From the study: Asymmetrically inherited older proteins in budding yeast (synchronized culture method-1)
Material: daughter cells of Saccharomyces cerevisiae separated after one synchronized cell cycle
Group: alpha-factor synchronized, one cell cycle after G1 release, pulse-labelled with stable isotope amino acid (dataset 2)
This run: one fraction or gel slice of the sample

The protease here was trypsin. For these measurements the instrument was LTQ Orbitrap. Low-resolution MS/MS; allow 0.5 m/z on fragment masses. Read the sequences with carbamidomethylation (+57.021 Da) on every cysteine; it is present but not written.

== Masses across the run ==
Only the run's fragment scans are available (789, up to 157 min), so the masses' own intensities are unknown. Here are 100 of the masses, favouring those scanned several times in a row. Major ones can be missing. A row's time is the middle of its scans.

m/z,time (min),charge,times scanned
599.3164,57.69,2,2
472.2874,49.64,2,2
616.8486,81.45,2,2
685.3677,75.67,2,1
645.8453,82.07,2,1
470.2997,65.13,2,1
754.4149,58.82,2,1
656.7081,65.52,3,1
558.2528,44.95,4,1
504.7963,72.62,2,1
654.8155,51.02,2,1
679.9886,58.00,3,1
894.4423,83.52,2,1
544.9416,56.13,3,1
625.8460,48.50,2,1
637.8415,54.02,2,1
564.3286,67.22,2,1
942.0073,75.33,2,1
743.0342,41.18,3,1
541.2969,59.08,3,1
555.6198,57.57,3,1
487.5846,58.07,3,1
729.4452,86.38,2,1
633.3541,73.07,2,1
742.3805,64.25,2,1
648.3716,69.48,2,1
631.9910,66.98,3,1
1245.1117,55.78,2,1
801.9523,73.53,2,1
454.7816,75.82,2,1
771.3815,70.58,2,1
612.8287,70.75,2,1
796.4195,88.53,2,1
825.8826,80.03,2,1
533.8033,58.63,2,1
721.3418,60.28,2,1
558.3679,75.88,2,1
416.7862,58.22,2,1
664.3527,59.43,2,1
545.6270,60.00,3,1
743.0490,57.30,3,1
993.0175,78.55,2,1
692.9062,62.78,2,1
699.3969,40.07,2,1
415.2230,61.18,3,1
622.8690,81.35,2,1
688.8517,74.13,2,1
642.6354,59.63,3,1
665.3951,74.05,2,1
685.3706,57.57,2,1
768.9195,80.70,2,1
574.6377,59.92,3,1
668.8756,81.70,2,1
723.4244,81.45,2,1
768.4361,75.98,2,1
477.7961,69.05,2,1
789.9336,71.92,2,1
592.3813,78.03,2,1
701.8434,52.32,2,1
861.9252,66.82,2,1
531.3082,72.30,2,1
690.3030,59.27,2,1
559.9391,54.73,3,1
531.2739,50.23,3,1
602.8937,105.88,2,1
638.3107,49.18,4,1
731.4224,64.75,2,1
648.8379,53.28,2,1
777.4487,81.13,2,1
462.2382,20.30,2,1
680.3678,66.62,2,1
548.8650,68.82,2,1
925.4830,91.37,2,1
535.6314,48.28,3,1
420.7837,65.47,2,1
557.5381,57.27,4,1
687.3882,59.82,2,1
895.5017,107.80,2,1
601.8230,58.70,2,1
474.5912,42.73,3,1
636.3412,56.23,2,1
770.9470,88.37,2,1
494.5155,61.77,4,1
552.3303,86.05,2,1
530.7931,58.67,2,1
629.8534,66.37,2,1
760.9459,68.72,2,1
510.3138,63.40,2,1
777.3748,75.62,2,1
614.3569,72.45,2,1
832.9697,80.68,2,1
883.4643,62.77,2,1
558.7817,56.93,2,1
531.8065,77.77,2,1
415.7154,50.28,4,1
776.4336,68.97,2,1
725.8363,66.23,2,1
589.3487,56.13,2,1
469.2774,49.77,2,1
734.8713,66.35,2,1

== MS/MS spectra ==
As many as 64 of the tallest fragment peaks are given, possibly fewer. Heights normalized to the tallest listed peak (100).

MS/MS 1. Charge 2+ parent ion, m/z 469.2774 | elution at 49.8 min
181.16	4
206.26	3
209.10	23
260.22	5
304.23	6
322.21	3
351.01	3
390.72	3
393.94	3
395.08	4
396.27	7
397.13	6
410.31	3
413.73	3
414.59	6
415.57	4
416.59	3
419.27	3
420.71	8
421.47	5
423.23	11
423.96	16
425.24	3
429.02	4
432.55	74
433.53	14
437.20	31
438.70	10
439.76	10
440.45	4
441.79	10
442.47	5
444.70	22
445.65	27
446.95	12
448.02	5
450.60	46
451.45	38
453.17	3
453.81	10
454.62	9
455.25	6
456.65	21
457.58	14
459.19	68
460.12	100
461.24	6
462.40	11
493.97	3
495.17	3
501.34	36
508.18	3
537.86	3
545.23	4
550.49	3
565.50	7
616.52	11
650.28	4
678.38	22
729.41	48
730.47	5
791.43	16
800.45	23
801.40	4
Best match: HAIDAGILK
Certainty: 0.99
Protein: Glutamate synthase [NADH] (GLT1, Q12680)
Explained peaks: 260.22 = y2, 501.34 = y5, 729.41 = y7, 800.45 = y8, 209.10 = b2, 322.21 = b3, 437.20 = b4, 508.18 = b5, 678.38 = b7, 791.43 = b8, 304.23 = b3-H2O, 419.27 = b4-H2O, 181.16 = a2, 460.12 = precursor-H2O^2, 730.47 = y7 iso1, 801.40 = y8 iso1

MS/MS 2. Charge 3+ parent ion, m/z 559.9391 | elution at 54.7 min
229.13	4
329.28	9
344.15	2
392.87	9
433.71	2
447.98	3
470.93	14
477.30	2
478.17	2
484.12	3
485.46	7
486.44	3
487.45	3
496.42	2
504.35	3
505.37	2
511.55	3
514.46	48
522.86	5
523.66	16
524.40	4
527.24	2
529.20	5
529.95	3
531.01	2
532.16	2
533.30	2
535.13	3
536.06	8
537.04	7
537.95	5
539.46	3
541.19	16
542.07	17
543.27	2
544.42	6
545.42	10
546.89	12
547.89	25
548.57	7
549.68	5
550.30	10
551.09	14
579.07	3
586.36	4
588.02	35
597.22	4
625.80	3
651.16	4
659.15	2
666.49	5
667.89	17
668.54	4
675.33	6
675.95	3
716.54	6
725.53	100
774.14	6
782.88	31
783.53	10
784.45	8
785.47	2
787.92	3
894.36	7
Best match: IDDCFSRPTTGVPGR
Certainty: 0.99
Protein: Serine palmitoyltransferase 2 (LCB2, P40970)
Explained peaks: 329.28 = y3, 485.46 = y5, 586.36 = y6, 392.87 = y8^2, 470.93 = y9^2, 514.46 = y10^2, 588.02 = y11^2, 667.89 = y12^2, 725.53 = y13^2, 782.88 = y14^2, 229.13 = b2, 344.15 = b3, 504.35 = b4, 651.16 = b5, 894.36 = b7, 496.42 = b8^2, 546.89 = b9^2, 625.80 = b11^2, 675.33 = b12^2, 486.44 = y5 iso1

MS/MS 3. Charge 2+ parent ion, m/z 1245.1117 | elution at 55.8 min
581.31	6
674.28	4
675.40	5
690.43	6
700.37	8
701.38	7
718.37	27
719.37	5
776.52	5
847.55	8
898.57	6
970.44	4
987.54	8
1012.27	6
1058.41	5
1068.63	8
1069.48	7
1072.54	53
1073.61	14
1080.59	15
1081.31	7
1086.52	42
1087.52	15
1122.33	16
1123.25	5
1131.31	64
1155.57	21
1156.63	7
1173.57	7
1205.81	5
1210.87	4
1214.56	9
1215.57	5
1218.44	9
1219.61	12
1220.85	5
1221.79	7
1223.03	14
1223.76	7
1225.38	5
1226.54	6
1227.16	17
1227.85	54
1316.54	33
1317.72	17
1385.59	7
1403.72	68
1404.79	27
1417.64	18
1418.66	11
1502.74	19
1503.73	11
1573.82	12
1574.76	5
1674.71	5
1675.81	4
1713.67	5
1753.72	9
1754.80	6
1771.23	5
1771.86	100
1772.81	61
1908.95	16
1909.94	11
Best match: VETHNHPTAVSPFPGAATGSGGEIR
Certainty: 0.99
Protein: Phosphoribosylformylglycinamidine synthase (ADE6, P38972)
Explained peaks: 675.40 = y7, 776.52 = y8, 847.55 = y9, 1072.54 = y12, 1219.61 = y13, 1316.54 = y14, 1403.72 = y15, 1502.74 = y16, 1573.82 = y17, 1674.71 = y18, 1771.86 = y19, 1908.95 = y20, 1080.59 = y22^2, 1131.31 = y23^2, 581.31 = b5, 718.37 = b6, 987.54 = b9, 1086.52 = b10, 1173.57 = b11, 1417.64 = b13, 1385.59 = y15-H2O, 1122.33 = y23-H2O^2, 700.37 = b6-H2O, 970.44 = b9-NH3, 1068.63 = b10-H2O, 1155.57 = b11-H2O, 690.43 = a6, 719.37 = b6 iso1, 1073.61 = y12 iso1, 1087.52 = b10 iso1, 1317.72 = y14 iso1, 1404.79 = y15 iso1, 1418.66 = b13 iso1, 1503.73 = y16 iso1, 1574.76 = y17 iso1, 1675.81 = y18 iso1, 1772.81 = y19 iso1, 1909.94 = y20 iso1

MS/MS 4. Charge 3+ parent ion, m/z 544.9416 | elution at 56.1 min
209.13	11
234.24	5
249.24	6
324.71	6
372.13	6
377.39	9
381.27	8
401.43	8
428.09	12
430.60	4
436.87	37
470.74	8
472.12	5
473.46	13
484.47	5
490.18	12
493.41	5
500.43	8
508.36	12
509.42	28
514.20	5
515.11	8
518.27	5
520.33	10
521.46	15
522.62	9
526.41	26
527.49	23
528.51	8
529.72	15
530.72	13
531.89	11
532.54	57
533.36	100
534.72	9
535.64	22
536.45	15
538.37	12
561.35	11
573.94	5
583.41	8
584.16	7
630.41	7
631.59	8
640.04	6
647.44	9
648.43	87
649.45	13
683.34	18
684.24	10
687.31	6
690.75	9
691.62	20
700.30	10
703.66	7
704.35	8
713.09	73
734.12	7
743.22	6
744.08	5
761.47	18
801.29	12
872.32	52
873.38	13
Best match: AHYDAENAISALHSK[Label:13C(6)]
Certainty: 0.99
Protein: Myosin-1 (MYO1, P08964)
Explained peaks: 490.18 = y4, 561.35 = y5, 648.43 = y6, 324.71 = y6^2, 761.47 = y7, 381.27 = y7^2, 538.37 = y10^2, 573.94 = y11^2, 631.59 = y12^2, 713.09 = y13^2, 209.13 = b2, 372.13 = b3, 687.31 = b6, 801.29 = b7, 872.32 = b8, 436.87 = b8^2, 493.41 = b9^2, 630.41 = y6-H2O, 649.45 = y6 iso1, 873.38 = b8 iso1

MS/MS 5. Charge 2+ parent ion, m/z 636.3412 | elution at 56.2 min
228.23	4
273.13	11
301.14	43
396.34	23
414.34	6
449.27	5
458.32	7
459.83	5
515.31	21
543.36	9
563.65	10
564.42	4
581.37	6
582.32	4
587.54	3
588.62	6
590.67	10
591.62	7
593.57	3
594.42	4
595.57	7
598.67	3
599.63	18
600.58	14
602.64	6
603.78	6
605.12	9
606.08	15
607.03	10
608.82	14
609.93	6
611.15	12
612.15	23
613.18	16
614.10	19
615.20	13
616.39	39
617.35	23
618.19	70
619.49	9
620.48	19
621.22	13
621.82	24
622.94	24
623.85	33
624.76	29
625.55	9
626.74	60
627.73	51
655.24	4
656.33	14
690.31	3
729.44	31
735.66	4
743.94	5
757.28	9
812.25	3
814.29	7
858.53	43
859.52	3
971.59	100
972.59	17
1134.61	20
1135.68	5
Best match: HYLEITGPVSR
Certainty: 0.99
Protein: NADPH--cytochrome P450 reductase (NCP1, P16603)
Explained peaks: 458.32 = y4, 616.39 = y6, 729.44 = y7, 858.53 = y8, 971.59 = y9, 1134.61 = y10, 301.14 = b2, 414.34 = b3, 543.36 = b4, 656.33 = b5, 757.28 = b6, 814.29 = b7, 396.34 = b3-H2O, 273.13 = a2, 515.31 = y5 or a4, 859.52 = y8 iso1, 972.59 = y9 iso1, 1135.68 = y10 iso1

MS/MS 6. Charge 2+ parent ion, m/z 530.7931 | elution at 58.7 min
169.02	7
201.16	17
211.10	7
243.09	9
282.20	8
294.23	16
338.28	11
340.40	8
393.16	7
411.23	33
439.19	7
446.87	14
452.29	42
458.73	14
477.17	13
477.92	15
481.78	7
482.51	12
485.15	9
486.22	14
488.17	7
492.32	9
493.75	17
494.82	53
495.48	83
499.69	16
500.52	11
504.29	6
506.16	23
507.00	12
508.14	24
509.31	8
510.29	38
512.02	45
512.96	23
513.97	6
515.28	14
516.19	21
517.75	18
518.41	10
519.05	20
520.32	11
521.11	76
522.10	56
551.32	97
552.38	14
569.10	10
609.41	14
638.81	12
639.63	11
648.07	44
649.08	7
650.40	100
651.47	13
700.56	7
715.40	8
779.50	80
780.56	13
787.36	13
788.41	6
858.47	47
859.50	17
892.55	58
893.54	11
Best match: APLEVVNYR
Certainty: 0.99
Protein: Tyrosine--tRNA ligase, cytoplasmic (TYS1, P36421)
Explained peaks: 338.28 = y2, 452.29 = y3, 551.32 = y4, 650.40 = y5, 779.50 = y6, 892.55 = y7, 446.87 = y7^2, 495.48 = y8^2, 169.02 = b2, 282.20 = b3, 411.23 = b4, 510.29 = b5, 609.41 = b6, 393.16 = b4-H2O, 492.32 = b5-H2O, 552.38 = y4 iso1, 651.47 = y5 iso1, 780.56 = y6 iso1, 893.54 = y7 iso1

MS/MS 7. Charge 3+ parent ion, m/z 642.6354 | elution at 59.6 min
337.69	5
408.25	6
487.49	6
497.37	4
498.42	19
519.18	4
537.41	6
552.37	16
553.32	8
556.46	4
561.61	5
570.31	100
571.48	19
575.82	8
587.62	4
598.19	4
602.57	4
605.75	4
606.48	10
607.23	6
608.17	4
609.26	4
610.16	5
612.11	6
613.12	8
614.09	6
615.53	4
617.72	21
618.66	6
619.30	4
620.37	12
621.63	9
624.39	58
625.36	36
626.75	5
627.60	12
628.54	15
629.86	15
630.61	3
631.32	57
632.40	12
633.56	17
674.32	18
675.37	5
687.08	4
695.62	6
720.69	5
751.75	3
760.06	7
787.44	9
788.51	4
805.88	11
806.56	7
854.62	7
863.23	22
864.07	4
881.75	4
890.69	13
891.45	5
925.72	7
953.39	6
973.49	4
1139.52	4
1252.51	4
Best match: SNNGNHESLWIHEFNK
Certainty: 0.99
Protein: Ribonuclease T2-like (RNY1, Q02933)
Explained peaks: 408.25 = y3, 537.41 = y4, 674.32 = y5, 787.44 = y6, 973.49 = y7, 587.62 = y9^2, 805.88 = y13^2, 863.23 = y14^2, 575.82 = y14^3, 624.39 = b6, 953.39 = b9, 1139.52 = b10, 570.31 = b10^2, 1252.51 = b11, 760.06 = b13^2, 890.69 = b15^2, 607.23 = b6-NH3, 617.72 = b11-H2O^2, 675.37 = y5 iso1, 788.51 = y6 iso1

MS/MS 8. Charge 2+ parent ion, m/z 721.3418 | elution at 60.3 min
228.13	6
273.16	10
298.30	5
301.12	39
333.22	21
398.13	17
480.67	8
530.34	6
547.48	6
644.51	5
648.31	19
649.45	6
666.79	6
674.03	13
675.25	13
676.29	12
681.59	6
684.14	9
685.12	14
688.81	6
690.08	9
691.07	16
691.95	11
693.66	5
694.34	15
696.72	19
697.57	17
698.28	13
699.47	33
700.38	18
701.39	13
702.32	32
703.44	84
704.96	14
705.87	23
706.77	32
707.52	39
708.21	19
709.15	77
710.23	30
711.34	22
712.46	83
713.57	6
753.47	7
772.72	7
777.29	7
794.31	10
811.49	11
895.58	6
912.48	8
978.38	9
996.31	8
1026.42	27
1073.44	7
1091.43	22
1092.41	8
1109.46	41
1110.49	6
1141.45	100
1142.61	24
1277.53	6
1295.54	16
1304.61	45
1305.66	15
Best match: HYDNTYTTIWK
Certainty: 0.99
Protein: Chromatin-remodeling ATPase INO80 (INO80, P53115)
Explained peaks: 333.22 = y2, 547.48 = y4, 648.31 = y5, 811.49 = y6, 912.48 = y7, 1026.42 = y8, 1141.45 = y9, 1304.61 = y10, 301.12 = b2, 794.31 = b6, 996.31 = b8, 1109.46 = b9, 1295.54 = b10, 398.13 = b3-H2O, 777.29 = b6-NH3, 978.38 = b8-H2O, 1091.43 = b9-H2O, 1277.53 = b10-H2O, 273.16 = a2, 712.46 = precursor-H2O^2, 649.45 = y5 iso1, 1110.49 = b9 iso1, 1142.61 = y9 iso1, 1305.66 = y10 iso1

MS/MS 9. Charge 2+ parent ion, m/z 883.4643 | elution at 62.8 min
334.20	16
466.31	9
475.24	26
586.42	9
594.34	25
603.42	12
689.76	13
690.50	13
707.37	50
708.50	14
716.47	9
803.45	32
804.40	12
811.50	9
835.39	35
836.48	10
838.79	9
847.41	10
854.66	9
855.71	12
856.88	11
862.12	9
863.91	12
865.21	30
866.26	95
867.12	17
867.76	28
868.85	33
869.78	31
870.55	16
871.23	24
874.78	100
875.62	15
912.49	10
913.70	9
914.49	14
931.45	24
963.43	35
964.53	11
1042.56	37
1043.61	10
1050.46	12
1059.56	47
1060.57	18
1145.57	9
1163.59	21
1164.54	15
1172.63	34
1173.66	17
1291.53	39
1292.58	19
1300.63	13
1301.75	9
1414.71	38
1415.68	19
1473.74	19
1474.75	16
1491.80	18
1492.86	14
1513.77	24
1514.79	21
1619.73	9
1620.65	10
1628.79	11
Best match: HDVNQIQQSLQSIQK
Certainty: 0.99
Protein: Importin beta-like protein KAP122 (KAP122, P32767)
Explained peaks: 475.24 = y4, 603.42 = y5, 716.47 = y6, 803.45 = y7, 931.45 = y8, 1059.56 = y9, 1172.63 = y10, 1300.63 = y11, 1414.71 = y12, 1513.77 = y13, 1628.79 = y14, 594.34 = b5, 707.37 = b6, 835.39 = b7, 963.43 = b8, 1050.46 = b9, 1163.59 = b10, 1291.53 = b11, 689.76 = b12^2, 1491.80 = b13, 1619.73 = b14, 914.49 = y8-NH3, 1042.56 = y9-NH3, 334.20 = b3-H2O, 1145.57 = b10-H2O, 1473.74 = b13-H2O, 466.31 = b4 or y8^2, 874.78 = precursor-H2O^2, 708.50 = b6 iso1, 804.40 = y7 iso1, 836.48 = b7 iso1, 964.53 = b8 iso1, 1043.61 = y9-NH3 iso1, 1060.57 = y9 iso1, 1164.54 = b10 iso1, 1173.66 = y10 iso1, 1292.58 = b11 iso1, 1301.75 = y11 iso1, 1415.68 = y12 iso1, 1474.75 = b13-H2O iso1, 1492.86 = b13 iso1, 1514.79 = y13 iso1, 1620.65 = b14 iso1

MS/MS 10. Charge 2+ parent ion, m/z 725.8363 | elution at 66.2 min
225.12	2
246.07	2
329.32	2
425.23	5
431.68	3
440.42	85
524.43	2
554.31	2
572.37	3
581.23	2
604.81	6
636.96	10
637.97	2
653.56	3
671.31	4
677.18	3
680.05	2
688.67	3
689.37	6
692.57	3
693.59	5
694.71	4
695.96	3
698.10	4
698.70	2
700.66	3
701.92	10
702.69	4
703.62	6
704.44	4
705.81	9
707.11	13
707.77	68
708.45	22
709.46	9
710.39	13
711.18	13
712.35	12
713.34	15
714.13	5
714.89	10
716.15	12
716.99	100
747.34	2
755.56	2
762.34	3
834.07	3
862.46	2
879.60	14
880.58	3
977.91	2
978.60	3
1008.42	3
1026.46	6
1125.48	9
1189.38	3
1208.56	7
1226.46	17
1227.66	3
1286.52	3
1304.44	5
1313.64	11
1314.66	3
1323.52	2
Best match: HSTFGSYFVYDK
Certainty: 0.98
Protein: Dipeptidyl aminopeptidase B (DAP2, P18962)
Explained peaks: 425.23 = y3, 671.31 = y5, 1125.48 = y9, 1226.46 = y10, 1313.64 = y11, 225.12 = b2, 1026.46 = b9, 1189.38 = b10, 1304.44 = b11, 1208.56 = y10-H2O, 762.34 = b7-H2O, 1008.42 = b9-H2O, 1286.52 = b11-H2O, 716.99 = precursor-H2O^2, 1227.66 = y10 iso1, 1314.66 = y11 iso1

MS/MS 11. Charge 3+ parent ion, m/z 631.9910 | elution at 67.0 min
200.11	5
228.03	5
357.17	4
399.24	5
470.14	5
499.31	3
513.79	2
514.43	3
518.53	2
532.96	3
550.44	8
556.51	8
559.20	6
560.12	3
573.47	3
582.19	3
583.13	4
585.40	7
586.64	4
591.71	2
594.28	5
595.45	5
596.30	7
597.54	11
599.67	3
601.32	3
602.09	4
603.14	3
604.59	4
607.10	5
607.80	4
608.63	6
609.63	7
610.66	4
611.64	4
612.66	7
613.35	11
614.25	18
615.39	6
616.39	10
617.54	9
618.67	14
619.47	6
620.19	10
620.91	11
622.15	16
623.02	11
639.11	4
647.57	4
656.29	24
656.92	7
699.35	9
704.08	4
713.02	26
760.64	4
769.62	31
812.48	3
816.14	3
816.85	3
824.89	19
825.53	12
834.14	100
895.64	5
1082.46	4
Best match: NIELIGHGTFLNADHSR
Certainty: 0.99
Protein: Ribosome biogenesis protein TSR1 (TSR1, Q07381)
Explained peaks: 399.24 = y3, 514.43 = y4, 585.40 = y5, 699.35 = y6, 812.48 = y7, 656.29 = y12^2, 713.02 = y13^2, 769.62 = y14^2, 834.14 = y15^2, 228.03 = b2, 357.17 = b3, 1082.46 = b10, 824.89 = y15-H2O^2, 550.44 = y10-H2O^2 or y15-H2O^3

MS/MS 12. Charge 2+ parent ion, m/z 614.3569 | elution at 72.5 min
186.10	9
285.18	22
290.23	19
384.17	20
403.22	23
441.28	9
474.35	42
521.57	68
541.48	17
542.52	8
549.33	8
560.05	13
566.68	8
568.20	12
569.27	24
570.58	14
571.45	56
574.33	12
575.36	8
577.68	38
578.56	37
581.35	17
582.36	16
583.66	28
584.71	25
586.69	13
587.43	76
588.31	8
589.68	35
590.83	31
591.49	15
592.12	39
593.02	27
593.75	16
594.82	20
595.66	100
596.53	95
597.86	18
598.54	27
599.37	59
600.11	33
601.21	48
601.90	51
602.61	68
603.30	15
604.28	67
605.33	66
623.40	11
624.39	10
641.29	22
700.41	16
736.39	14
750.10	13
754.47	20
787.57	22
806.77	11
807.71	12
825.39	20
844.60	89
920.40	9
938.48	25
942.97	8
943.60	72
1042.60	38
Best match: GQVVGSIIALDR
Certainty: 0.99
Protein: Orotate phosphoribosyltransferase 1 (URA5, P13298)
Explained peaks: 290.23 = y2, 403.22 = y3, 474.35 = y4, 587.43 = y5, 700.41 = y6, 787.57 = y7, 844.60 = y8, 943.60 = y9, 1042.60 = y10, 186.10 = b2, 285.18 = b3, 384.17 = b4, 441.28 = b5, 641.29 = b7, 754.47 = b8, 938.48 = b10, 623.40 = b7-H2O, 588.31 = y5 iso1

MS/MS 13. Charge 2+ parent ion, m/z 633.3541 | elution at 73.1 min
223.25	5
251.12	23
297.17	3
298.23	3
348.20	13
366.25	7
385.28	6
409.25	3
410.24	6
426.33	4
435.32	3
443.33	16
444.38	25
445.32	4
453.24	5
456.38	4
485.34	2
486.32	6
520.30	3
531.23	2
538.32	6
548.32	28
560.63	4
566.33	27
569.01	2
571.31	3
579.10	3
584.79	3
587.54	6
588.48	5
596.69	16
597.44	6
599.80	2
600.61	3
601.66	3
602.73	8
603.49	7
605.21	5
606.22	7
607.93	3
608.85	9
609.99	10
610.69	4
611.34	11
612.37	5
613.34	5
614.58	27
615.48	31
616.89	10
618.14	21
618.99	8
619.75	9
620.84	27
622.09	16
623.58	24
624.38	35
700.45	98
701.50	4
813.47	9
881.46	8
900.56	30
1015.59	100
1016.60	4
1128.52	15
Best match: HLDSLPFAPLR
Certainty: 0.99
Protein: Uncharacterized glycosyl hydrolase YBR056W (YBR056W, P38081)
Explained peaks: 385.28 = y3, 456.38 = y4, 700.45 = y6, 813.47 = y7, 900.56 = y8, 1015.59 = y9, 251.12 = b2, 366.25 = b3, 453.24 = b4, 566.33 = b5, 881.46 = b8, 348.20 = b3-H2O, 435.32 = b4-H2O, 548.32 = b5-H2O, 223.25 = a2, 538.32 = a5, 624.38 = precursor-H2O^2, 701.50 = y6 iso1, 1016.60 = y9 iso1

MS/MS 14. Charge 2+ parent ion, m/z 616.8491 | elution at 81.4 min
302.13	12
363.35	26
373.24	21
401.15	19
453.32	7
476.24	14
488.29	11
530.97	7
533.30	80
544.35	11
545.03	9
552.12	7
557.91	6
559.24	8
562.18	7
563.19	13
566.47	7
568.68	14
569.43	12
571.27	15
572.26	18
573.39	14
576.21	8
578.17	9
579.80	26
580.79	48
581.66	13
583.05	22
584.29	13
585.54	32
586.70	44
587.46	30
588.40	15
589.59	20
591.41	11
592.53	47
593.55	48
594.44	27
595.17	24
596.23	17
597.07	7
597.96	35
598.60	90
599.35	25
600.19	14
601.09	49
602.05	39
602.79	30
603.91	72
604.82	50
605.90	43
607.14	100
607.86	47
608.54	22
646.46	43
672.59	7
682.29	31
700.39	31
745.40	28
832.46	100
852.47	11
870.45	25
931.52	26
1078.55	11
Best match: GPFVSVLGLSEK
Certainty: 0.99
Protein: Pantoate--beta-alanine ligase (PAN6, P40459)
Explained peaks: 476.24 = y4, 533.30 = y5, 646.46 = y6, 745.40 = y7, 832.46 = y8, 931.52 = y9, 1078.55 = y10, 302.13 = b3, 401.15 = b4, 488.29 = b5, 700.39 = b7, 870.45 = b9, 530.97 = y10-H2O^2, 852.47 = b9-H2O, 559.24 = a6, 373.24 = a4 or y7^2, 607.86 = precursor-H2O^2

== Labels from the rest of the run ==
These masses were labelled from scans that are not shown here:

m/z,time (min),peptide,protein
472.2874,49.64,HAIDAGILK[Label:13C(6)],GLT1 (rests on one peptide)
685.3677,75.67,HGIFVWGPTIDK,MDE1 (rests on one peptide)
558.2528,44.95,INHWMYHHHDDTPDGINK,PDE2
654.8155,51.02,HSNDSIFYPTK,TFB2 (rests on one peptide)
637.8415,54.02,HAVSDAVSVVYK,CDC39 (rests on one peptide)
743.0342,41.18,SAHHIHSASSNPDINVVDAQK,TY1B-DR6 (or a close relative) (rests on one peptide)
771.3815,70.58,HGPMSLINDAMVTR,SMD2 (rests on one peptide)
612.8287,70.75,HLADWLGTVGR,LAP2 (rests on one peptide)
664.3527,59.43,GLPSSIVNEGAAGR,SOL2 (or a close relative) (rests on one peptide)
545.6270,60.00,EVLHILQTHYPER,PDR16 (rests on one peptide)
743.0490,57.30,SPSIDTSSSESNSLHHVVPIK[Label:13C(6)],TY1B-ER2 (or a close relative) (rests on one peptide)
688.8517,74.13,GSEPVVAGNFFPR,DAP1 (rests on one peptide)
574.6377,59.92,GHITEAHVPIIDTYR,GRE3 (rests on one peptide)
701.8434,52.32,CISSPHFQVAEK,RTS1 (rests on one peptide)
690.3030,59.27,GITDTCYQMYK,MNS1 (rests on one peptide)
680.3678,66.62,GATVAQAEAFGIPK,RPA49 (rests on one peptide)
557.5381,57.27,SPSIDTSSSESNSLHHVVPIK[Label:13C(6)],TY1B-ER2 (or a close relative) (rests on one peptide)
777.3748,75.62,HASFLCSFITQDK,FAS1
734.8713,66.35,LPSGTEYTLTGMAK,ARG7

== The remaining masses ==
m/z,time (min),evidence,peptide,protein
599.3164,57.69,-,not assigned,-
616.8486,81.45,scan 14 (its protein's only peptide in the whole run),GPFVSVLGLSEK,PAN6 (rests on one peptide)
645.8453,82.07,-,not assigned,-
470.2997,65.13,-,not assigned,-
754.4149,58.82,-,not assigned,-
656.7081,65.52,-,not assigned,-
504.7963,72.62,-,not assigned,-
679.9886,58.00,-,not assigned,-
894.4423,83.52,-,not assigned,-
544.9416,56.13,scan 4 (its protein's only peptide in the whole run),AHYDAENAISALHSK[Label:13C(6)],MYO1 (rests on one peptide)
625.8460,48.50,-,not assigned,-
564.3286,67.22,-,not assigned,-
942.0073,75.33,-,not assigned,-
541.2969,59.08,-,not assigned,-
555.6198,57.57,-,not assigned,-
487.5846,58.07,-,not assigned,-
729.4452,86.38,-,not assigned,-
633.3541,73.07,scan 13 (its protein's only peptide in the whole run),HLDSLPFAPLR,YBR056W (rests on one peptide)
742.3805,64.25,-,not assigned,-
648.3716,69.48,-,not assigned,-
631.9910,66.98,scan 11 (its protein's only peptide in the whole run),NIELIGHGTFLNADHSR,TSR1 (rests on one peptide)
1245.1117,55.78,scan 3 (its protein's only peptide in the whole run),VETHNHPTAVSPFPGAATGSGGEIR,ADE6 (rests on one peptide)
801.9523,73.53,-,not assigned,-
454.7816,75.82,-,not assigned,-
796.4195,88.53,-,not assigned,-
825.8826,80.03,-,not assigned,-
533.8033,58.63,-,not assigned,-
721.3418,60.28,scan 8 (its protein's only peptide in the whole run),HYDNTYTTIWK,INO80 (rests on one peptide)
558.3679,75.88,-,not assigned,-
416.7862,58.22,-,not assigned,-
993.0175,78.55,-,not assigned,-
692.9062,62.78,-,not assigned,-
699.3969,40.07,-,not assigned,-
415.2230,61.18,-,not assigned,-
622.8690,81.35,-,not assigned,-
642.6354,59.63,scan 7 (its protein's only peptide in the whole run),SNNGNHESLWIHEFNK,RNY1 (rests on one peptide)
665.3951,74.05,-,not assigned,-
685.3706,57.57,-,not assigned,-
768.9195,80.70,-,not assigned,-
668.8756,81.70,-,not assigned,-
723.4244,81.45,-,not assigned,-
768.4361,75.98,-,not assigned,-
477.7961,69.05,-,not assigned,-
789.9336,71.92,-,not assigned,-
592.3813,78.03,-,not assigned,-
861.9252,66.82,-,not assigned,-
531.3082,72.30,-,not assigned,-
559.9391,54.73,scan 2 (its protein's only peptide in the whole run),IDDCFSRPTTGVPGR,LCB2 (rests on one peptide)
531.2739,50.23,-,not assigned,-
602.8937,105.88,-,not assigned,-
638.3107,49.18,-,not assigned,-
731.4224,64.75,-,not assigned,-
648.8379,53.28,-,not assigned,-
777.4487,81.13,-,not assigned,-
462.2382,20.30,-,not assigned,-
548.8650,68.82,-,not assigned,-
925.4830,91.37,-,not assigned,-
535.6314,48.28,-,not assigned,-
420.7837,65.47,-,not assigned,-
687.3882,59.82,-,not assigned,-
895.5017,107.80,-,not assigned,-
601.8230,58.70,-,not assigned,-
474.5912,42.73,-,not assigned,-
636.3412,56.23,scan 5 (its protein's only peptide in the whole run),HYLEITGPVSR,NCP1 (rests on one peptide)
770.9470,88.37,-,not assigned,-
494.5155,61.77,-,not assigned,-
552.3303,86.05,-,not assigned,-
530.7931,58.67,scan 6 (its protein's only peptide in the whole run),APLEVVNYR,TYS1 (rests on one peptide)
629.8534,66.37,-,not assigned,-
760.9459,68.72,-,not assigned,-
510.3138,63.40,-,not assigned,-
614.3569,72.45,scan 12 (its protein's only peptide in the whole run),GQVVGSIIALDR,URA5 (rests on one peptide)
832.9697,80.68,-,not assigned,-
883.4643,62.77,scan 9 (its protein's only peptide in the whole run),HDVNQIQQSLQSIQK,KAP122 (rests on one peptide)
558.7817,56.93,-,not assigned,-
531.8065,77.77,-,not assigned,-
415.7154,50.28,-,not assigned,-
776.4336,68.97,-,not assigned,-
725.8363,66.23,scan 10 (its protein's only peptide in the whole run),HSTFGSYFVYDK,DAP2 (rests on one peptide)
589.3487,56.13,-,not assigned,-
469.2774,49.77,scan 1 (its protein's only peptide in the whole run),HAIDAGILK,GLT1 (rests on one peptide)

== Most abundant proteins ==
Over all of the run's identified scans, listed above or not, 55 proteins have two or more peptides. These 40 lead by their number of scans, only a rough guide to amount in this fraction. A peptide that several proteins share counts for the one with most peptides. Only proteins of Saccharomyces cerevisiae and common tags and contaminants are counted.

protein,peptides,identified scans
"Phosphoglycerate kinase (PGK1, P00560)",4,13
"Elongation factor 2 (EFT1, P32324)",7,7
"Ribosome-associated molecular chaperone SSB2 (SSB2, P40150)",4,6
"Fructose-bisphosphate aldolase (FBA1, P14540)",2,6
"Adenosylhomocysteinase (SAH1, P39954)",4,4
"Heat shock protein SSA1 (SSA1, P10591) (or a close relative)",3,4
"Elongation factor 1-alpha (TEF1, P02994)",2,4
"Large ribosomal subunit protein uL11A (RPL12A, P0CX53)",2,4
"Pyruvate decarboxylase isozyme 1 (PDC1, P06169)",2,4
"Fatty acid synthase subunit alpha (FAS2, P19097)",3,3
"Pyruvate kinase 1 (CDC19, P00549)",3,3
"Phosphoglycerate mutase 1 (GPM1, P00950)",3,3
"ATP synthase subunit beta, mitochondrial (ATP2, P00830)",3,3
"Fatty acid synthase subunit beta (FAS1, P07149)",3,3
"3-isopropylmalate dehydratase (LEU1, P07264)",2,3
"Asparagine synthetase [glutamine-hydrolyzing] 2 (ASN2, P49090)",2,3
"Glutathione reductase (GLR1, P41921)",2,3
"ATP-dependent molecular chaperone HSC82 (HSC82, P15108)",2,3
"Transcription factor SPN1 (SPN1, Q06505)",2,3
"Sphingolipid long chain base-responsive protein LSP1 (LSP1, Q12230)",2,3
"Ornithine aminotransferase (CAR2, P07991)",2,3
"Large ribosomal subunit protein uL30B (RPL7B, Q12213) (or a close relative)",2,3
"V-type proton ATPase catalytic subunit A (VMA1, P17255)",2,3
"Magnesium-activated aldehyde dehydrogenase, cytosolic (ALD6, P54115)",2,3
"Gamma-glutamyl phosphate reductase (PRO2, P54885)",2,3
"Protein SCP160 (SCP160, P06105)",2,3
"Keratin, type I cytoskeletal 10 (KRT10, P13645, Homo sapiens), a common contaminant",2,3
"Protein disulfide-isomerase (PDI1, P17967)",2,2
"NADP-dependent alcohol dehydrogenase 6 (ADH6, Q04894)",2,2
"Pentafunctional AROM polypeptide (ARO1, P08566)",2,2
"Small ribosomal subunit protein uS3 (RPS3, P05750)",2,2
"Uncharacterized protein YNL134C (YNL134C, P53912)",2,2
"3',5'-cyclic-nucleotide phosphodiesterase 2 (PDE2, P06776)",2,2
"ATP-dependent 6-phosphofructokinase subunit beta (PFK2, P16862)",2,2
"Farnesyl pyrophosphate synthase (ERG20, P08524)",2,2
"Serine hydroxymethyltransferase, cytosolic (SHM2, P37291)",2,2
"Glucose-6-phosphate 1-dehydrogenase (ZWF1, P11412)",2,2
"Importin subunit beta-4 (KAP123, P40069)",2,2
"ATP-dependent 6-phosphofructokinase subunit alpha (PFK1, P16861)",2,2
"Non-selective voltage-gated ion channel 1 (POR1, P04840)",2,2